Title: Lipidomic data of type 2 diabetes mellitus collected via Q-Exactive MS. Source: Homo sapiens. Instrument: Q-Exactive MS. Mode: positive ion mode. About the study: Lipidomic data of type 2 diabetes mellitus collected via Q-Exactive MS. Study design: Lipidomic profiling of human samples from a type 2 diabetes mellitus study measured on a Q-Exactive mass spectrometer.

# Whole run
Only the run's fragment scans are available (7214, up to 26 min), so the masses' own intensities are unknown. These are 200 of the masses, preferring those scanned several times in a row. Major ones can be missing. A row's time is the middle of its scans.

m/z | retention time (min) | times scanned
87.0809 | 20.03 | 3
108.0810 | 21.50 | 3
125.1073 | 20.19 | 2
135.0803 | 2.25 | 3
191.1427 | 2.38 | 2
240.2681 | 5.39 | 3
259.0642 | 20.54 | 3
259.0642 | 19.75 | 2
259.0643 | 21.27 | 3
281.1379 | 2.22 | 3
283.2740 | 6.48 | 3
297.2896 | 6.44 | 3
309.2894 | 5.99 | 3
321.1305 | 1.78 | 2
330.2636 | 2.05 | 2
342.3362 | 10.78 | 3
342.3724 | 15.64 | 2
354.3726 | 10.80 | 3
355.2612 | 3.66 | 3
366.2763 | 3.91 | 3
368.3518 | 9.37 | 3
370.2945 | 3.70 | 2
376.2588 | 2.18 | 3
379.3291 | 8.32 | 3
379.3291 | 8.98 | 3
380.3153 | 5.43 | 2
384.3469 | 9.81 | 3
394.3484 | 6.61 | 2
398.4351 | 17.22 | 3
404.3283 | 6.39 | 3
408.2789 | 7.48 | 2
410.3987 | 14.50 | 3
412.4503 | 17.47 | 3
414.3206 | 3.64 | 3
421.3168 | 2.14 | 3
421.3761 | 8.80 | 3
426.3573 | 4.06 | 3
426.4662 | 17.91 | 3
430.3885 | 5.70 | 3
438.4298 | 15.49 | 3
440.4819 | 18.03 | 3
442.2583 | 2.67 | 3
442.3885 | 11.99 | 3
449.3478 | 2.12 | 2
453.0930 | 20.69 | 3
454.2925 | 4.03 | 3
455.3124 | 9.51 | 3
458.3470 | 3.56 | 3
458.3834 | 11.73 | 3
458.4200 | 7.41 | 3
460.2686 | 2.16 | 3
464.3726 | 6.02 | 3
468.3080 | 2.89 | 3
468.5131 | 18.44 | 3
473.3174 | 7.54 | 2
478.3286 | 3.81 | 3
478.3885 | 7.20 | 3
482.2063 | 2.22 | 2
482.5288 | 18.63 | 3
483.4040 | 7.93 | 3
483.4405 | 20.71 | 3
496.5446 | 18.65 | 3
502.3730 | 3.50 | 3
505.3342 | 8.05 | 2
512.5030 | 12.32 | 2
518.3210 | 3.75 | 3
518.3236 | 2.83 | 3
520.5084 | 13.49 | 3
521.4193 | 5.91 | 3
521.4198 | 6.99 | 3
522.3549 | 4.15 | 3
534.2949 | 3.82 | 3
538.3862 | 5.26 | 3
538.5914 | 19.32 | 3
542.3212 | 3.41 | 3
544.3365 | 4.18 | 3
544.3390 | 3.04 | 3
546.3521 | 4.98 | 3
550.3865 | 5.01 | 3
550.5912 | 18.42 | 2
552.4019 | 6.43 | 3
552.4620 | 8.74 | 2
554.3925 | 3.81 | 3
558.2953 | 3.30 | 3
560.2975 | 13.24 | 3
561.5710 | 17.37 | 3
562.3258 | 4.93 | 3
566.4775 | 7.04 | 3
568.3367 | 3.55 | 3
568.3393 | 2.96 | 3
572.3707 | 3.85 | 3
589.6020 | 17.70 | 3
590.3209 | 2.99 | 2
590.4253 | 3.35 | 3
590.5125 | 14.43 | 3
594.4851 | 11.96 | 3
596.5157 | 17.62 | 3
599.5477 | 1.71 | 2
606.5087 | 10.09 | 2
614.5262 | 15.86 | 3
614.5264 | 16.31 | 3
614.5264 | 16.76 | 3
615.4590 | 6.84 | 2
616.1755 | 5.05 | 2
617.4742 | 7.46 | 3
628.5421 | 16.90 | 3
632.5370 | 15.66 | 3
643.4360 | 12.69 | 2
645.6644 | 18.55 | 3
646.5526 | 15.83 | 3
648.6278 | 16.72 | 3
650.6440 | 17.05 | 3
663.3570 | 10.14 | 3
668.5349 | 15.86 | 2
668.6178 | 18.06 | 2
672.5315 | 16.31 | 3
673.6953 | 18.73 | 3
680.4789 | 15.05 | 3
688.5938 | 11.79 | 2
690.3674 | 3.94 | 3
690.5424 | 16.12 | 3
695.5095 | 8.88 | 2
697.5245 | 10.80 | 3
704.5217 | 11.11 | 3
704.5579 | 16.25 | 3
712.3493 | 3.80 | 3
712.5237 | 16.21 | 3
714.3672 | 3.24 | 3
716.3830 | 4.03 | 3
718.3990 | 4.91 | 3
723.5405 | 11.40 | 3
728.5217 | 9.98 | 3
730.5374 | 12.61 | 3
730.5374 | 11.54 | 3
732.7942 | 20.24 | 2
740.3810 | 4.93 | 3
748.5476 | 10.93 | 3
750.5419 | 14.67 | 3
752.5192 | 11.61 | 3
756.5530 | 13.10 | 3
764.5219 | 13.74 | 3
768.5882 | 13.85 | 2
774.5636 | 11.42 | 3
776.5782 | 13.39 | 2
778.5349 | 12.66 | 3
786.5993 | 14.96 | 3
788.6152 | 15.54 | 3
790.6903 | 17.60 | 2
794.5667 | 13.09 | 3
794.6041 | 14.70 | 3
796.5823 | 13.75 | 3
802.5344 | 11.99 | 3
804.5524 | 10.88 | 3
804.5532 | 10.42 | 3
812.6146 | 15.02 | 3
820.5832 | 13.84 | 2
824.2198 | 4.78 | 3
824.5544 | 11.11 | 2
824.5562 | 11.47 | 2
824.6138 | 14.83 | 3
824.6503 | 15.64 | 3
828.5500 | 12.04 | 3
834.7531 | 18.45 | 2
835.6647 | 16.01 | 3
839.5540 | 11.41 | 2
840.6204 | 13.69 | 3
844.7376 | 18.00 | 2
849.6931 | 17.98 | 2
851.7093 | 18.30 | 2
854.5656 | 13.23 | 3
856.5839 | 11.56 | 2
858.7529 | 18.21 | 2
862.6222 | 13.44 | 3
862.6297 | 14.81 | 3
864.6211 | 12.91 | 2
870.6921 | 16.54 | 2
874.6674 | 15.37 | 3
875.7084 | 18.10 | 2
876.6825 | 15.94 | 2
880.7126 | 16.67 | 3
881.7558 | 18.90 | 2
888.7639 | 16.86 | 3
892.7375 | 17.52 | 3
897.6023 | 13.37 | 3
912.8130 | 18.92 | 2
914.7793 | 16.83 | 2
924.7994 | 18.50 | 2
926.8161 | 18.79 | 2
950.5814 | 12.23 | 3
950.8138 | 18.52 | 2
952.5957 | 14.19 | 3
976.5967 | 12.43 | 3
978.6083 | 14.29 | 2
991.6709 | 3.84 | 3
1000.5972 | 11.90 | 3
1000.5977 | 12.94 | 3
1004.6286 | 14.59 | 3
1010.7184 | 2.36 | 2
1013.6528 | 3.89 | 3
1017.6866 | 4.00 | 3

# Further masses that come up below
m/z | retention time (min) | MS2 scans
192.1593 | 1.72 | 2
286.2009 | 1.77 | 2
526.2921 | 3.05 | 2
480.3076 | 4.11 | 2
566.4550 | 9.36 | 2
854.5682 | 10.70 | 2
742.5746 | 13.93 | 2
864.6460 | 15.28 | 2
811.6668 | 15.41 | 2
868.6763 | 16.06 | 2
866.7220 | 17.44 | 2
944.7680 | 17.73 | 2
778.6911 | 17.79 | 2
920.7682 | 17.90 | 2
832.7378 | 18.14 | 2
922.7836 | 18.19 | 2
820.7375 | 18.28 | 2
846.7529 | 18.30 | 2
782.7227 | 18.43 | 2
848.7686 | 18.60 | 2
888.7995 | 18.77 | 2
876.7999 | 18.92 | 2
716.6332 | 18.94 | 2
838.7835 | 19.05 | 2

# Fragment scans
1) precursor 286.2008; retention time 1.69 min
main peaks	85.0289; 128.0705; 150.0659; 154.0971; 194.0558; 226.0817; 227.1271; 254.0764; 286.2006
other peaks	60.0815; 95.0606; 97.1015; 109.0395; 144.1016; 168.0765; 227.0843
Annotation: acylcarnitine; CAR 8:1; C15H27NO4; [M+H]+.
Peak formulas, by exact mass: 60.0815: C3H10N+ | 85.0289: C4H5O2+ | 97.1015: C7H13+ loss of C8H15NO4 | 128.0705: C6H10NO2+ loss of C9H18O2 | 144.1016: C7H14NO2+ loss of C8H14O2 | 286.2006: C15H28NO4+ precursor

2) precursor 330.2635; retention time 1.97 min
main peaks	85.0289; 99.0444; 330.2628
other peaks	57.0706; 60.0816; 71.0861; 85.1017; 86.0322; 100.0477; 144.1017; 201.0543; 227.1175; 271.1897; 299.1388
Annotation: Level 3: CAR 11:0 | C18H35NO4 | [M+H]+.
Peak formulas, by exact mass: 57.0706: C4H9+ | 60.0816: C3H10N+ | 85.0289: C4H5O2+ | 99.0444: C5H7O2+ | 330.2628: C18H36NO4+ precursor

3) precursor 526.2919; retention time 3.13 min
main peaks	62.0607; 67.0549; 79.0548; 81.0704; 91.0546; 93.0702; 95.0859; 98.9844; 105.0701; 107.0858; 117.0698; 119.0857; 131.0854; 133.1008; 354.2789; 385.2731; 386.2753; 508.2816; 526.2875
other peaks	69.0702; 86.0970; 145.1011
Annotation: Fragments are those of a lysophosphatidylethanolamine. Mass fits LPE 22:6, C27H44NO7P, as [M+H]+.
Peak formulas, by exact mass: 62.0607: C2H8NO+ | 67.0549: C5H7+ | 69.0702: C5H9+ | 79.0548: C6H7+ | 81.0704: C6H9+ | 91.0546: C7H7+ | 93.0702: C7H9+ | 95.0859: C7H11+ | 98.9844: H4O4P+ | 105.0701: C8H9+ | 107.0858: C8H11+ | 117.0698: C9H9+ | 119.0857: C9H11+ | 131.0854: C10H11+ | 133.1008: C10H13+ | 145.1011: C11H13+ | 354.2789: C24H36NO+ loss of C3H9O6P | 508.2816: C27H43NO6P+ loss of H2O | 526.2875: C27H45NO7P+ precursor

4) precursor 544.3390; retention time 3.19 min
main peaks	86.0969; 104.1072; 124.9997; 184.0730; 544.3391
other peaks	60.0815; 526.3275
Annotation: LPC 20:4, C28H50NO7P, [M+H]+; lysophosphatidylcholine by its class-specific fragments.
Peak formulas, by exact mass: 60.0815: C3H10N+ | 86.0969: C5H12N+ | 104.1072: C5H14NO+ | 124.9997: C2H6O4P+ | 184.0730: C5H15NO4P+ | 544.3391: C28H51NO7P+ precursor

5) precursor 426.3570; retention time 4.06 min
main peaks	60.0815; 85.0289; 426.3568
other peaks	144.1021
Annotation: CAR 18:1, C25H47NO4, [M+H]+; acylcarnitine by its class-specific fragments.
Peak formulas, by exact mass: 60.0815: C3H10N+ | 85.0289: C4H5O2+ | 426.3568: C25H48NO4+ precursor

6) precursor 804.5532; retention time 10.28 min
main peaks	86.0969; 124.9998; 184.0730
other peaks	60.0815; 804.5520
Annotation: [M+H]+ of PC 38:7, C46H78NO8P (rule-based lipid annotation). Sum composition; the individual chains are not resolved.
Peak formulas, by exact mass: 86.0969: C5H12N+ | 124.9998: C2H6O4P+ | 184.0730: C5H15NO4P+ | 804.5520: C46H79NO8P+ precursor

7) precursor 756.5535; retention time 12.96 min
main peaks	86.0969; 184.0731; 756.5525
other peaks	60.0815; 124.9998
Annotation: Fragments are those of a phosphatidylcholine. Mass fits PC 34:3, C42H78NO8P, as [M+H]+.
Peak formulas, by exact mass: 86.0969: C5H12N+ | 124.9998: C2H6O4P+ | 184.0731: C5H15NO4P+ | 756.5525: C42H79NO8P+ precursor

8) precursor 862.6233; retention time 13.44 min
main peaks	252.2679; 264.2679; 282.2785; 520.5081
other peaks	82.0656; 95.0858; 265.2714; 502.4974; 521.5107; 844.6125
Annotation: C46H87NO13, seen as [M+H]+: Hex2Cer 18:1;O2/16:0. Belongs to dihexosylceramide.
Peak formulas, by exact mass: 82.0656: C5H8N+ | 95.0858: C7H11+ | 502.4974: C34H64NO+ | 520.5081: C34H66NO2+

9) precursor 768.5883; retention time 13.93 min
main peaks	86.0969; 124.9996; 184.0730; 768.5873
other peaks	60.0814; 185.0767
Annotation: [M+H]+ of PC O-36:4, C44H82NO7P (rule-based lipid annotation).
Peak formulas, by exact mass: 86.0969: C5H12N+ | 124.9996: C2H6O4P+ | 184.0730: C5H15NO4P+ | 768.5873: C44H83NO7P+ precursor

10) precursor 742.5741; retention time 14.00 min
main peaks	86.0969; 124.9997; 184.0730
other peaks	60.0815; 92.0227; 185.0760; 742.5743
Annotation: [M+H]+ of PC O-34:3, C42H80NO7P (rule-based lipid annotation).
Peak formulas, by exact mass: 86.0969: C5H12N+ | 124.9997: C2H6O4P+ | 184.0730: C5H15NO4P+ | 742.5743: C42H81NO7P+ precursor

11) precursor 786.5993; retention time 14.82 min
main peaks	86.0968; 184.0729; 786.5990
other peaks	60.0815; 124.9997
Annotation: Level 3: PC 36:2 | C44H84NO8P | [M+H]+.
Peak formulas, by exact mass: 86.0968: C5H12N+ | 124.9997: C2H6O4P+ | 184.0729: C5H15NO4P+ | 786.5990: C44H85NO8P+ precursor

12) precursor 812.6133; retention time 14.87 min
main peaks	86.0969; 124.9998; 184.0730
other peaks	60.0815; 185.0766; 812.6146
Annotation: Level 3: PC 38:3 | C46H86NO8P | [M+H]+.
Peak formulas, by exact mass: 86.0969: C5H12N+ | 124.9998: C2H6O4P+ | 184.0730: C5H15NO4P+ | 812.6146: C46H87NO8P+ precursor

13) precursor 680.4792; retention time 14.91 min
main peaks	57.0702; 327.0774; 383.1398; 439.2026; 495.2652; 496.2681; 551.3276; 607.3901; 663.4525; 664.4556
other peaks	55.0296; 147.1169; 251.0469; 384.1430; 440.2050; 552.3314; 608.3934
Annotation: Likely Tris(2,4-di-tert-butylphenyl)phosphate, CC(C)(C)c1ccc(OP(=O)(Oc2ccc(C(C)(C)C)cc2C(C)(C)C)Oc2ccc(C(C)(C)C)cc2C(C)(C)C)c(C(C)(C)C)c1 (C42H63O4P, [M+NH4]+). Likely class: Organic phosphoric acids and derivatives.
Peak formulas, by exact mass: 57.0702: C4H9+ (*C(C)(C)C) | 439.2026: C26H32O4P+ | 495.2652: C30H40O4P+ loss of C12H27N | 551.3276: C34H48O4P+ loss of C8H19N | 607.3901: C38H56O4P+ loss of C4H11N | 663.4525: C42H64O4P+ loss of NH3
Possible structures for C42H63O4P [M+NH4]+ (probability): Tris(2,4-di-tert-butylphenyl)phosphate, CC(C)(C)c1ccc(OP(=O)(Oc2ccc(C(C)(C)C)cc2C(C)(C)C)Oc2ccc(C(C)(C)C)cc2C(C)(C)C)c(C(C)(C)C)c1: 86% | not listed: 14%

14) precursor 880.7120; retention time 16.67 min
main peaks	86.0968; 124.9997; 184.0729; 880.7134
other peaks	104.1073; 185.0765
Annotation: [M+H]+ of PC O-44:4, C52H98NO7P (rule-based lipid annotation).
Peak formulas, by exact mass: 86.0968: C5H12N+ | 124.9997: C2H6O4P+ | 184.0729: C5H15NO4P+ | 880.7134: C52H99NO7P+ precursor

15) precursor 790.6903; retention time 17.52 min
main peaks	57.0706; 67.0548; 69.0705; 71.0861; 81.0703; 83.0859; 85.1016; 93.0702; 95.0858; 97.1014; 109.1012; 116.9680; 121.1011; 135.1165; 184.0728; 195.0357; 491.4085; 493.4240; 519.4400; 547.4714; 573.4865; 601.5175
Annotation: Level 3: TG 46:3 | C49H88O6 | [M+NH4]+. Only the total of carbons and double bonds is known.
Peak formulas, by exact mass: 57.0706: C4H9+ | 67.0548: C5H7+ | 69.0705: C5H9+ | 71.0861: C5H11+ | 81.0703: C6H9+ | 83.0859: C6H11+ | 85.1016: C6H13+ | 93.0702: C7H9+ | 95.0858: C7H11+ | 97.1014: C7H13+ | 109.1012: C8H13+ | 121.1011: C9H13+ | 135.1165: C10H15+ | 519.4400: C33H59O4+ | 547.4714: C35H63O4+

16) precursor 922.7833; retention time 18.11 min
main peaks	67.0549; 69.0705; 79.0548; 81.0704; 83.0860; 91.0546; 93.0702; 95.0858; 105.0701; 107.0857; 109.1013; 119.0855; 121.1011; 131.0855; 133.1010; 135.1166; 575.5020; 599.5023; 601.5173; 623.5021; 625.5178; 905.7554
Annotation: [M+NH4]+ of TG 56:7, C59H100O6 (rule-based lipid annotation). Sum composition; the individual chains are not resolved.
Peak formulas, by exact mass: 67.0549: C5H7+ | 69.0705: C5H9+ | 79.0548: C6H7+ | 81.0704: C6H9+ | 83.0860: C6H11+ | 91.0546: C7H7+ | 93.0702: C7H9+ | 95.0858: C7H11+ | 105.0701: C8H9+ | 107.0857: C8H11+ | 109.1013: C8H13+ | 119.0855: C9H11+ | 121.1011: C9H13+ | 131.0855: C10H11+ | 133.1010: C10H13+ | 135.1166: C10H15+ | 599.5023: C39H67O4+

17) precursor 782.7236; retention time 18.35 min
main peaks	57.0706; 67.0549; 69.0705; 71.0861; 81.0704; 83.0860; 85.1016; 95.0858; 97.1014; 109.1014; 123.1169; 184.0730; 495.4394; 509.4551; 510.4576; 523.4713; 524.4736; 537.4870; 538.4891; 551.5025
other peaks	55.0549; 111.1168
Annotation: Level 3: TG 45:0 | C48H92O6 | [M+NH4]+.
Peak formulas, by exact mass: 55.0549: C4H7+ | 57.0706: C4H9+ | 67.0549: C5H7+ | 69.0705: C5H9+ | 71.0861: C5H11+ | 81.0704: C6H9+ | 83.0860: C6H11+ | 85.1016: C6H13+ | 95.0858: C7H11+ | 97.1014: C7H13+ | 109.1014: C8H13+ | 111.1168: C8H15+ | 123.1169: C9H15+ | 523.4713: C33H63O4+ | 537.4870: C34H65O4+ | 551.5025: C35H67O4+

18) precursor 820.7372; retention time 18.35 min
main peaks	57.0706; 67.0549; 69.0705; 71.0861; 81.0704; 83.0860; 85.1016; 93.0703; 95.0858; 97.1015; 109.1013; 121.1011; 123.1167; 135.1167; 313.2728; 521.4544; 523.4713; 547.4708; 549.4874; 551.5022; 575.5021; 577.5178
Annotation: triacylglycerol; TG 48:2; C51H94O6; [M+NH4]+.
Peak formulas, by exact mass: 57.0706: C4H9+ | 67.0549: C5H7+ | 69.0705: C5H9+ | 71.0861: C5H11+ | 81.0704: C6H9+ | 83.0860: C6H11+ | 85.1016: C6H13+ | 93.0703: C7H9+ | 95.0858: C7H11+ | 97.1015: C7H13+ | 109.1013: C8H13+ | 121.1011: C9H13+ | 123.1167: C9H15+ | 135.1167: C10H15+ | 523.4713: C33H63O4+ | 549.4874: C35H65O4+

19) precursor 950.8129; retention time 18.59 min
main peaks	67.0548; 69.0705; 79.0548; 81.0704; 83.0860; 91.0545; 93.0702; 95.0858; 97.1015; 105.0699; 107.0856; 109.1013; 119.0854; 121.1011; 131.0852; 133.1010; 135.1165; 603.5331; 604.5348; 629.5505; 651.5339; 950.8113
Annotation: triacylglycerol; TG 58:7; C61H104O6; [M+NH4]+.
Peak formulas, by exact mass: 67.0548: C5H7+ | 69.0705: C5H9+ | 79.0548: C6H7+ | 81.0704: C6H9+ | 83.0860: C6H11+ | 91.0545: C7H7+ | 93.0702: C7H9+ | 95.0858: C7H11+ | 97.1015: C7H13+ | 105.0699: C8H9+ | 107.0856: C8H11+ | 109.1013: C8H13+ | 119.0854: C9H11+ | 121.1011: C9H13+ | 131.0852: C10H11+ | 133.1010: C10H13+ | 135.1165: C10H15+ | 629.5505: C41H73O4+ | 651.5339: C43H71O4+ | 950.8113: C61H108NO6+ precursor

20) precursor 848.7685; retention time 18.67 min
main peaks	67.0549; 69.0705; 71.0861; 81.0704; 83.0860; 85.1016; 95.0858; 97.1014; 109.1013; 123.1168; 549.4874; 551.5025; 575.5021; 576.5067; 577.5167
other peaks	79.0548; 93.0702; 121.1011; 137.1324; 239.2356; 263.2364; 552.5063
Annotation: Lipid: TG 50:2 (C53H98O6, [M+NH4]+).
Peak formulas, by exact mass: 67.0549: C5H7+ | 69.0705: C5H9+ | 71.0861: C5H11+ | 79.0548: C6H7+ | 81.0704: C6H9+ | 83.0860: C6H11+ | 85.1016: C6H13+ | 93.0702: C7H9+ | 95.0858: C7H11+ | 97.1014: C7H13+ | 109.1013: C8H13+ | 121.1011: C9H13+ | 123.1168: C9H15+ | 137.1324: C10H17+ | 549.4874: C35H65O4+ | 551.5025: C35H67O4+

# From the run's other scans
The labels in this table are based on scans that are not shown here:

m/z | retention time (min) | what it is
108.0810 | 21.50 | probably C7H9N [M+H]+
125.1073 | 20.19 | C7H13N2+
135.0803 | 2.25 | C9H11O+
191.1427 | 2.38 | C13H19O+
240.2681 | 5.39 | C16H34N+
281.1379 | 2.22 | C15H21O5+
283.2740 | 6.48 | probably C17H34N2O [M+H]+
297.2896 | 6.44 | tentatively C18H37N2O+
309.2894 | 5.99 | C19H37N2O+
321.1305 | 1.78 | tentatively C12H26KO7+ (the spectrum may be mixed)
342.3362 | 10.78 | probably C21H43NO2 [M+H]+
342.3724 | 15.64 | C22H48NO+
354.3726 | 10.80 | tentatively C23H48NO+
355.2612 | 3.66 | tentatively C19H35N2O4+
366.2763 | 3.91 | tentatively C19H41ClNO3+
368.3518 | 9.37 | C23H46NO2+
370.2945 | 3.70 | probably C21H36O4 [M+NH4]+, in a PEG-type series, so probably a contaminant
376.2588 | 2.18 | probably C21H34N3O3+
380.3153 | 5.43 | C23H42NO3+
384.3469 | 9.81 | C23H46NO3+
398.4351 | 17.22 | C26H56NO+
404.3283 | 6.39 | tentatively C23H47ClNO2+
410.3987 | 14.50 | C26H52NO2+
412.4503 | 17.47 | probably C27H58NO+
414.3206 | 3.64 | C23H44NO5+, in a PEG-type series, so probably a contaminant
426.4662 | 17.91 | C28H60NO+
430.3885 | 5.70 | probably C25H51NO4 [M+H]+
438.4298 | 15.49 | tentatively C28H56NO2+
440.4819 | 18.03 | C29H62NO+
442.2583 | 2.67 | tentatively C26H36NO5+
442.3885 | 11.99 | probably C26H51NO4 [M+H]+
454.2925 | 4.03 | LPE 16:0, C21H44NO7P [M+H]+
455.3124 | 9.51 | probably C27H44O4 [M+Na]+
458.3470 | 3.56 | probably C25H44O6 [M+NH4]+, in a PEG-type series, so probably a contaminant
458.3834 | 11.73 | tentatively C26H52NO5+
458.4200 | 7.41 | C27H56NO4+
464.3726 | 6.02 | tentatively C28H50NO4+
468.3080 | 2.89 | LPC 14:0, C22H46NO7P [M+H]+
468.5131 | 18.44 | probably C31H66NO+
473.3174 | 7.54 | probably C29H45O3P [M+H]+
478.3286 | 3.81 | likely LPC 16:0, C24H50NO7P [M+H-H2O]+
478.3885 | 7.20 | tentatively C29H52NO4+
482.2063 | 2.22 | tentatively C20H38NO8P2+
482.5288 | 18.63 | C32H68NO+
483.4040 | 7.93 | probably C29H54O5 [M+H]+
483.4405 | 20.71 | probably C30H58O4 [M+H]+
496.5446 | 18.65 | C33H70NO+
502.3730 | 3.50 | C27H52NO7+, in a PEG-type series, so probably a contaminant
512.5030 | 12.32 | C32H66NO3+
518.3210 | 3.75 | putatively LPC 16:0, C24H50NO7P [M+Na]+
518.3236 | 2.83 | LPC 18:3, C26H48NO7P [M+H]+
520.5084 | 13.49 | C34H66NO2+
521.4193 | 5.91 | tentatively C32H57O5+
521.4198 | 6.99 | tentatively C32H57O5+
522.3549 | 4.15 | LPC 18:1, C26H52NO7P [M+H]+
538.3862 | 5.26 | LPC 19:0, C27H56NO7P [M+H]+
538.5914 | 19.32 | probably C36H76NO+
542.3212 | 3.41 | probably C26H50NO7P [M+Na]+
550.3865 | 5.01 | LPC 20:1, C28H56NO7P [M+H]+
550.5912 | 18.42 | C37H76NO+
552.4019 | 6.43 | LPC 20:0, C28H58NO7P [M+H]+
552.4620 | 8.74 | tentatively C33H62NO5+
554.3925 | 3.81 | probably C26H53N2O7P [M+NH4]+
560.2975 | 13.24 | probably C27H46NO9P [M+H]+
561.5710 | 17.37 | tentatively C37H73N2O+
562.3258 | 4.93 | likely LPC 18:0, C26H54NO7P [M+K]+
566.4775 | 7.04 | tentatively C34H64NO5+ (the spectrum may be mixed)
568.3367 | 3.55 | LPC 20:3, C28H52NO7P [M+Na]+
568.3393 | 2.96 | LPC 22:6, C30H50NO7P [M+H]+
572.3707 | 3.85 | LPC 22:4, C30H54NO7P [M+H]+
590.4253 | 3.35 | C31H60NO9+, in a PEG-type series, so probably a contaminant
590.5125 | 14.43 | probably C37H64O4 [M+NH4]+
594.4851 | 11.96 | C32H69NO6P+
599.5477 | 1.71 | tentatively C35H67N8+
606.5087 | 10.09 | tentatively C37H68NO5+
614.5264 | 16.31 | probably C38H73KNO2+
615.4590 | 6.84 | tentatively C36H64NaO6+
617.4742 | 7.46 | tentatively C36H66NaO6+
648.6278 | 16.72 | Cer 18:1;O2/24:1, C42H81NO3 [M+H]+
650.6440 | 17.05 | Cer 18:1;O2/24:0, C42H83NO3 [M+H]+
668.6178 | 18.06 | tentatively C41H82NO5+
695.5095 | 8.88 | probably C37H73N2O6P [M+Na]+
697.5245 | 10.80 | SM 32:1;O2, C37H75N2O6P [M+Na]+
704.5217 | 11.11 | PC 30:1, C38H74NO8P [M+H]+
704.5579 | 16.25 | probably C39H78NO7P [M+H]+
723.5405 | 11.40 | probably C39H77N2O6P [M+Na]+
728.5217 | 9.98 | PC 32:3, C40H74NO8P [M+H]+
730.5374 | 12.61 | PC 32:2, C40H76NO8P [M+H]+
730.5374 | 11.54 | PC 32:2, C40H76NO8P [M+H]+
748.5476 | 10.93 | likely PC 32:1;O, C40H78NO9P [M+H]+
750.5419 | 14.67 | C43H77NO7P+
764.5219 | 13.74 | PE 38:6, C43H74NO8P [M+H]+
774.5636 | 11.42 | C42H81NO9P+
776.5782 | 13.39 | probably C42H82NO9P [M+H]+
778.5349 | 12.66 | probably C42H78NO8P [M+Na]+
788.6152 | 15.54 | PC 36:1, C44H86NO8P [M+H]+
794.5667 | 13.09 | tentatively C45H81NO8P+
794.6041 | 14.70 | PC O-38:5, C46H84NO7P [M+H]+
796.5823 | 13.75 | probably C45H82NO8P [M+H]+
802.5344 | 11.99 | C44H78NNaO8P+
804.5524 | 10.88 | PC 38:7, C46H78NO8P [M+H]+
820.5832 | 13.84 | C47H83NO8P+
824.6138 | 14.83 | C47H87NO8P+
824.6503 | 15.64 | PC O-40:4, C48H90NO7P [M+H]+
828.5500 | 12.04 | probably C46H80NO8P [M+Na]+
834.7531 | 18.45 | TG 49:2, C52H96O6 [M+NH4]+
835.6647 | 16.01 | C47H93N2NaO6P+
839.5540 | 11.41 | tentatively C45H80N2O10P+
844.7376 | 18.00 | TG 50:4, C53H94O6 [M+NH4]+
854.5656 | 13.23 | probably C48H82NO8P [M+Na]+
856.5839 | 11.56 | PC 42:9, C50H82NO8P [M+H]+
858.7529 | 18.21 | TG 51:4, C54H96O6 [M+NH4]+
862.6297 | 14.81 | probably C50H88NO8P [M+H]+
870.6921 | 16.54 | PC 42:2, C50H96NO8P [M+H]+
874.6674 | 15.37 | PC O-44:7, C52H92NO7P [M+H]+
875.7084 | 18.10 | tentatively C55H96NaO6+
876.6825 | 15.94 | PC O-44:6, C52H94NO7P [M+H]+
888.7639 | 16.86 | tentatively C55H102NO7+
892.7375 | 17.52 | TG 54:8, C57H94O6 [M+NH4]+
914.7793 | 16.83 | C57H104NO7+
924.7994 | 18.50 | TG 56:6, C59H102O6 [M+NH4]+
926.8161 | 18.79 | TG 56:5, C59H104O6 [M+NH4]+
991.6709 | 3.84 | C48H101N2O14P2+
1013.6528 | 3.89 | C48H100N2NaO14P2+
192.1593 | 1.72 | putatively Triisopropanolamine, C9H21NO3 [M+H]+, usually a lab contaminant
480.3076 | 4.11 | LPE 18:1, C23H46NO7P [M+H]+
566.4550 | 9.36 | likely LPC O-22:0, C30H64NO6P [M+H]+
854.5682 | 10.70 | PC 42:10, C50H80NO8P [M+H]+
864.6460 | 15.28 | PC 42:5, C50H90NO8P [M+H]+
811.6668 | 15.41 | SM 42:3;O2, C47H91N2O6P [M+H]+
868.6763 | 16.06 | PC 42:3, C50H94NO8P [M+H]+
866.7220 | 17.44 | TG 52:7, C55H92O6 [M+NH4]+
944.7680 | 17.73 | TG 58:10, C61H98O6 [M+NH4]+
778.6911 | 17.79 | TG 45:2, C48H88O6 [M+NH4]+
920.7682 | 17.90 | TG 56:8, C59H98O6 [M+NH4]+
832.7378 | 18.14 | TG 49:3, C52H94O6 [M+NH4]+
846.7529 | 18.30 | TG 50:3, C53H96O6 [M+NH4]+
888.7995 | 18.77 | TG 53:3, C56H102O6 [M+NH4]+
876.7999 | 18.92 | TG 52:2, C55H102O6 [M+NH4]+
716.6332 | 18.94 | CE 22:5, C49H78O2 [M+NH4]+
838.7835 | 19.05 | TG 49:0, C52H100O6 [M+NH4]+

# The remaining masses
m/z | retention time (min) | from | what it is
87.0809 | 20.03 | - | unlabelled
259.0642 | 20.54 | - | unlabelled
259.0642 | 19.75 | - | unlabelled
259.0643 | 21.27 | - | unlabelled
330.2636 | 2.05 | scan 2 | CAR 11:0, C18H35NO4 [M+H]+
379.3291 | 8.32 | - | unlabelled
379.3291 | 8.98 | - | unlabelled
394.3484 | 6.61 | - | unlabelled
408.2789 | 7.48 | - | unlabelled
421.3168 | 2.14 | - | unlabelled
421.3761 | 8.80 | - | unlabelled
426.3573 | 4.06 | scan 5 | CAR 18:1, C25H47NO4 [M+H]+
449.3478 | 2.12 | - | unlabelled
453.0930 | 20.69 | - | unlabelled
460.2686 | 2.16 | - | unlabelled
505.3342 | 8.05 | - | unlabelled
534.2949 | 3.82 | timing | probably [M+K]+ of the molecule that gives 518.3210 (putatively LPC 16:0)
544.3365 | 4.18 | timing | probably [M+Na]+ of the molecule that gives 522.3549 (LPC 18:1)
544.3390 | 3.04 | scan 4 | LPC 20:4, C28H50NO7P [M+H]+
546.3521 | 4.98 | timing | probably [M+Na]+ of the molecule that gives 562.3258 (likely LPC 18:0)
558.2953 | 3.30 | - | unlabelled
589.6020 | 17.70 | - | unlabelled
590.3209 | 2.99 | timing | probably [M+Na]+ of the molecule that gives 568.3393 (LPC 22:6)
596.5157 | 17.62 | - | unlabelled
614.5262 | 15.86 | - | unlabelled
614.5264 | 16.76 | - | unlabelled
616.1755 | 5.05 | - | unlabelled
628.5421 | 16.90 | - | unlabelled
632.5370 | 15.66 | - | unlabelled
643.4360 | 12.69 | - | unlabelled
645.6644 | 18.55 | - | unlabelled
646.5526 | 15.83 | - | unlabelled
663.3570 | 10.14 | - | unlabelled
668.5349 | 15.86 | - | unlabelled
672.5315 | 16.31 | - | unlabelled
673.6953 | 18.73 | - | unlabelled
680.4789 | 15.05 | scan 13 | likely Tris(2,4-di-tert-butylphenyl)phosphate, C42H63O4P [M+NH4]+, usually a lab contaminant
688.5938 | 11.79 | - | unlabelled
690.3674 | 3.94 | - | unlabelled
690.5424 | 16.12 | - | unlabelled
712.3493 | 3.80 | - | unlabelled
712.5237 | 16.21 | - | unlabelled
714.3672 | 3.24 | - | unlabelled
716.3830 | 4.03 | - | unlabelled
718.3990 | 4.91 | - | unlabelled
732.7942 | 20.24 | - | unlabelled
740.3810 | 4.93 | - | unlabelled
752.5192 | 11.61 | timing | probably [M+Na]+ of the molecule that gives 730.5374 (PC 32:2)
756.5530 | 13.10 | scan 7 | PC 34:3, C42H78NO8P [M+H]+
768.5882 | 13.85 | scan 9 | PC O-36:4, C44H82NO7P [M+H]+
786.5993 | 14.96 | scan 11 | PC 36:2, C44H84NO8P [M+H]+
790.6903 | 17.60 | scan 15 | TG 46:3, C49H88O6 [M+NH4]+
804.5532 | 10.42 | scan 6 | PC 38:7, C46H78NO8P [M+H]+
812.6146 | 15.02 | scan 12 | PC 38:3, C46H86NO8P [M+H]+
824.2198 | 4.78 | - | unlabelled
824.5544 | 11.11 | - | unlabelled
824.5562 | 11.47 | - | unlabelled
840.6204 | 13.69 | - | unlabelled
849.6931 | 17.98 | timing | probably [M+Na]+ of the molecule that gives 844.7376 (TG 50:4)
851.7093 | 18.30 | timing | probably [M+Na]+ of the molecule that gives 846.7529 (TG 50:3)
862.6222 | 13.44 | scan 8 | putatively Hex2Cer 18:1;O2/16:0, C46H87NO13 [M+H]+
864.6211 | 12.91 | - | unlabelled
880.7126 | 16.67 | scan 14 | PC O-44:4, C52H98NO7P [M+H]+
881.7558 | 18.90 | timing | probably [M+Na]+ of the molecule that gives 876.7999 (TG 52:2)
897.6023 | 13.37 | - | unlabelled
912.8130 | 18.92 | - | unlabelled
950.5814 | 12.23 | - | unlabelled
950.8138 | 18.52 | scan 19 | TG 58:7, C61H104O6 [M+NH4]+
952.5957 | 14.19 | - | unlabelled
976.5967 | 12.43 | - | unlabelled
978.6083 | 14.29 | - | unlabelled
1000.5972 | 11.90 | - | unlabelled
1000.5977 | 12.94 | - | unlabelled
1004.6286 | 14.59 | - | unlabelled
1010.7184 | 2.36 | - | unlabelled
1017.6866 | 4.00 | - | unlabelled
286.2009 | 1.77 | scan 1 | CAR 8:1, C15H27NO4 [M+H]+
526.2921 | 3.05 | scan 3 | LPE 22:6, C27H44NO7P [M+H]+
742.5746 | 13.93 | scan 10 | PC O-34:3, C42H80NO7P [M+H]+
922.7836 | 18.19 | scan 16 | TG 56:7, C59H100O6 [M+NH4]+
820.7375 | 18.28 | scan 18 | TG 48:2, C51H94O6 [M+NH4]+
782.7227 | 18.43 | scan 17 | TG 45:0, C48H92O6 [M+NH4]+
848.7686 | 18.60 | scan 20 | TG 50:2, C53H98O6 [M+NH4]+

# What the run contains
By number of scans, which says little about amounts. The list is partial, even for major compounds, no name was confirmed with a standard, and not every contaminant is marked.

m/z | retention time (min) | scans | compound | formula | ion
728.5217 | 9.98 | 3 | PC 32:3 | C40H74NO8P | [M+H]+
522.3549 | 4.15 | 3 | LPC 18:1 | C26H52NO7P | [M+H]+
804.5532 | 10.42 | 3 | PC 38:7 | C46H78NO8P | [M+H]+
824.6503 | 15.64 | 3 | PC O-40:4 | C48H90NO7P | [M+H]+
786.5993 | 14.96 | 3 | PC 36:2 | C44H84NO8P | [M+H]+
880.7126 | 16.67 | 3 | PC O-44:4 | C52H98NO7P | [M+H]+
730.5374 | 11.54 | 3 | PC 32:2 | C40H76NO8P | [M+H]+
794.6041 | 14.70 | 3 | PC O-38:5 | C46H84NO7P | [M+H]+
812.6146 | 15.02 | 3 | PC 38:3 | C46H86NO8P | [M+H]+
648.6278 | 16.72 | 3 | Cer 18:1;O2/24:1 | C42H81NO3 | [M+H]+
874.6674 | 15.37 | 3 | PC O-44:7 | C52H92NO7P | [M+H]+
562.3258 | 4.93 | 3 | likely LPC 18:0 | C26H54NO7P | [M+K]+
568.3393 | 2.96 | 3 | LPC 22:6 | C30H50NO7P | [M+H]+
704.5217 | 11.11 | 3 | PC 30:1 | C38H74NO8P | [M+H]+
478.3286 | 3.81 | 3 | likely LPC 16:0 | C24H50NO7P | [M+H-H2O]+
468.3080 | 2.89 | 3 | LPC 14:0 | C22H46NO7P | [M+H]+
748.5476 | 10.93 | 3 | likely PC 32:1;O | C40H78NO9P | [M+H]+
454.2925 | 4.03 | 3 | LPE 16:0 | C21H44NO7P | [M+H]+
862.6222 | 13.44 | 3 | putatively Hex2Cer 18:1;O2/16:0 | C46H87NO13 | [M+H]+
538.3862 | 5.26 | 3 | LPC 19:0 | C27H56NO7P | [M+H]+
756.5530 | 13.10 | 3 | PC 34:3 | C42H78NO8P | [M+H]+
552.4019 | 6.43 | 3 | LPC 20:0 | C28H58NO7P | [M+H]+
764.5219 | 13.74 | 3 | PE 38:6 | C43H74NO8P | [M+H]+
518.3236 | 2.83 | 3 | LPC 18:3 | C26H48NO7P | [M+H]+
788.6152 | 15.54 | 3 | PC 36:1 | C44H86NO8P | [M+H]+
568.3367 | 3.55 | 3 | LPC 20:3 | C28H52NO7P | [M+Na]+
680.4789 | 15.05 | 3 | likely Tris(2,4-di-tert-butylphenyl)phosphate, usually a lab contaminant | C42H63O4P | [M+NH4]+
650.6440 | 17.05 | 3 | Cer 18:1;O2/24:0 | C42H83NO3 | [M+H]+
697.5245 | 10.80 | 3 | SM 32:1;O2 | C37H75N2O6P | [M+Na]+
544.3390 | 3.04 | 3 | LPC 20:4 | C28H50NO7P | [M+H]+
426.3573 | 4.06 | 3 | CAR 18:1 | C25H47NO4 | [M+H]+
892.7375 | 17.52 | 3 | TG 54:8 | C57H94O6 | [M+NH4]+
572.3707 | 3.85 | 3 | LPC 22:4 | C30H54NO7P | [M+H]+
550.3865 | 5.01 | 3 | LPC 20:1 | C28H56NO7P | [M+H]+
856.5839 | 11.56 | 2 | PC 42:9 | C50H82NO8P | [M+H]+
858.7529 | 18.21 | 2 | TG 51:4 | C54H96O6 | [M+NH4]+
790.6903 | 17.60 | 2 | TG 46:3 | C49H88O6 | [M+NH4]+
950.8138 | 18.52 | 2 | TG 58:7 | C61H104O6 | [M+NH4]+
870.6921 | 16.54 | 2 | PC 42:2 | C50H96NO8P | [M+H]+
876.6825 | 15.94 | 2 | PC O-44:6 | C52H94NO7P | [M+H]+
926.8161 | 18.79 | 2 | TG 56:5 | C59H104O6 | [M+NH4]+
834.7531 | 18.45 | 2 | TG 49:2 | C52H96O6 | [M+NH4]+
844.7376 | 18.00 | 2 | TG 50:4 | C53H94O6 | [M+NH4]+
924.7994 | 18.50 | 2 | TG 56:6 | C59H102O6 | [M+NH4]+
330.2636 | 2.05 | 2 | CAR 11:0 | C18H35NO4 | [M+H]+
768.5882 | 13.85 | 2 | PC O-36:4 | C44H82NO7P | [M+H]+
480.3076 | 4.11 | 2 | LPE 18:1 | C23H46NO7P | [M+H]+
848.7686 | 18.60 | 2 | TG 50:2 | C53H98O6 | [M+NH4]+
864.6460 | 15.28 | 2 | PC 42:5 | C50H90NO8P | [M+H]+
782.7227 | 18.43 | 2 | TG 45:0 | C48H92O6 | [M+NH4]+
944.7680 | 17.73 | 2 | TG 58:10 | C61H98O6 | [M+NH4]+
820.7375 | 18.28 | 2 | TG 48:2 | C51H94O6 | [M+NH4]+
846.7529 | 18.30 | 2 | TG 50:3 | C53H96O6 | [M+NH4]+
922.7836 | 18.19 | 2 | TG 56:7 | C59H100O6 | [M+NH4]+
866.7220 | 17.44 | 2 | TG 52:7 | C55H92O6 | [M+NH4]+
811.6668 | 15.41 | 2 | SM 42:3;O2 | C47H91N2O6P | [M+H]+
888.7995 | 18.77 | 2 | TG 53:3 | C56H102O6 | [M+NH4]+
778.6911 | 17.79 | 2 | TG 45:2 | C48H88O6 | [M+NH4]+
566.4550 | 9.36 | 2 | likely LPC O-22:0 | C30H64NO6P | [M+H]+
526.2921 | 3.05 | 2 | LPE 22:6 | C27H44NO7P | [M+H]+
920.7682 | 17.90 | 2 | TG 56:8 | C59H98O6 | [M+NH4]+
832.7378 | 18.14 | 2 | TG 49:3 | C52H94O6 | [M+NH4]+
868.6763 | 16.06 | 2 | PC 42:3 | C50H94NO8P | [M+H]+
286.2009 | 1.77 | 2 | CAR 8:1 | C15H27NO4 | [M+H]+
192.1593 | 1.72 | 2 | putatively Triisopropanolamine, usually a lab contaminant | C9H21NO3 | [M+H]+
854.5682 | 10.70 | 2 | PC 42:10 | C50H80NO8P | [M+H]+
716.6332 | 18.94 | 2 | CE 22:5 | C49H78O2 | [M+NH4]+
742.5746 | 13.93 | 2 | PC O-34:3 | C42H80NO7P | [M+H]+
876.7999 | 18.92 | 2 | TG 52:2 | C55H102O6 | [M+NH4]+
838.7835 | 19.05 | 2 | TG 49:0 | C52H100O6 | [M+NH4]+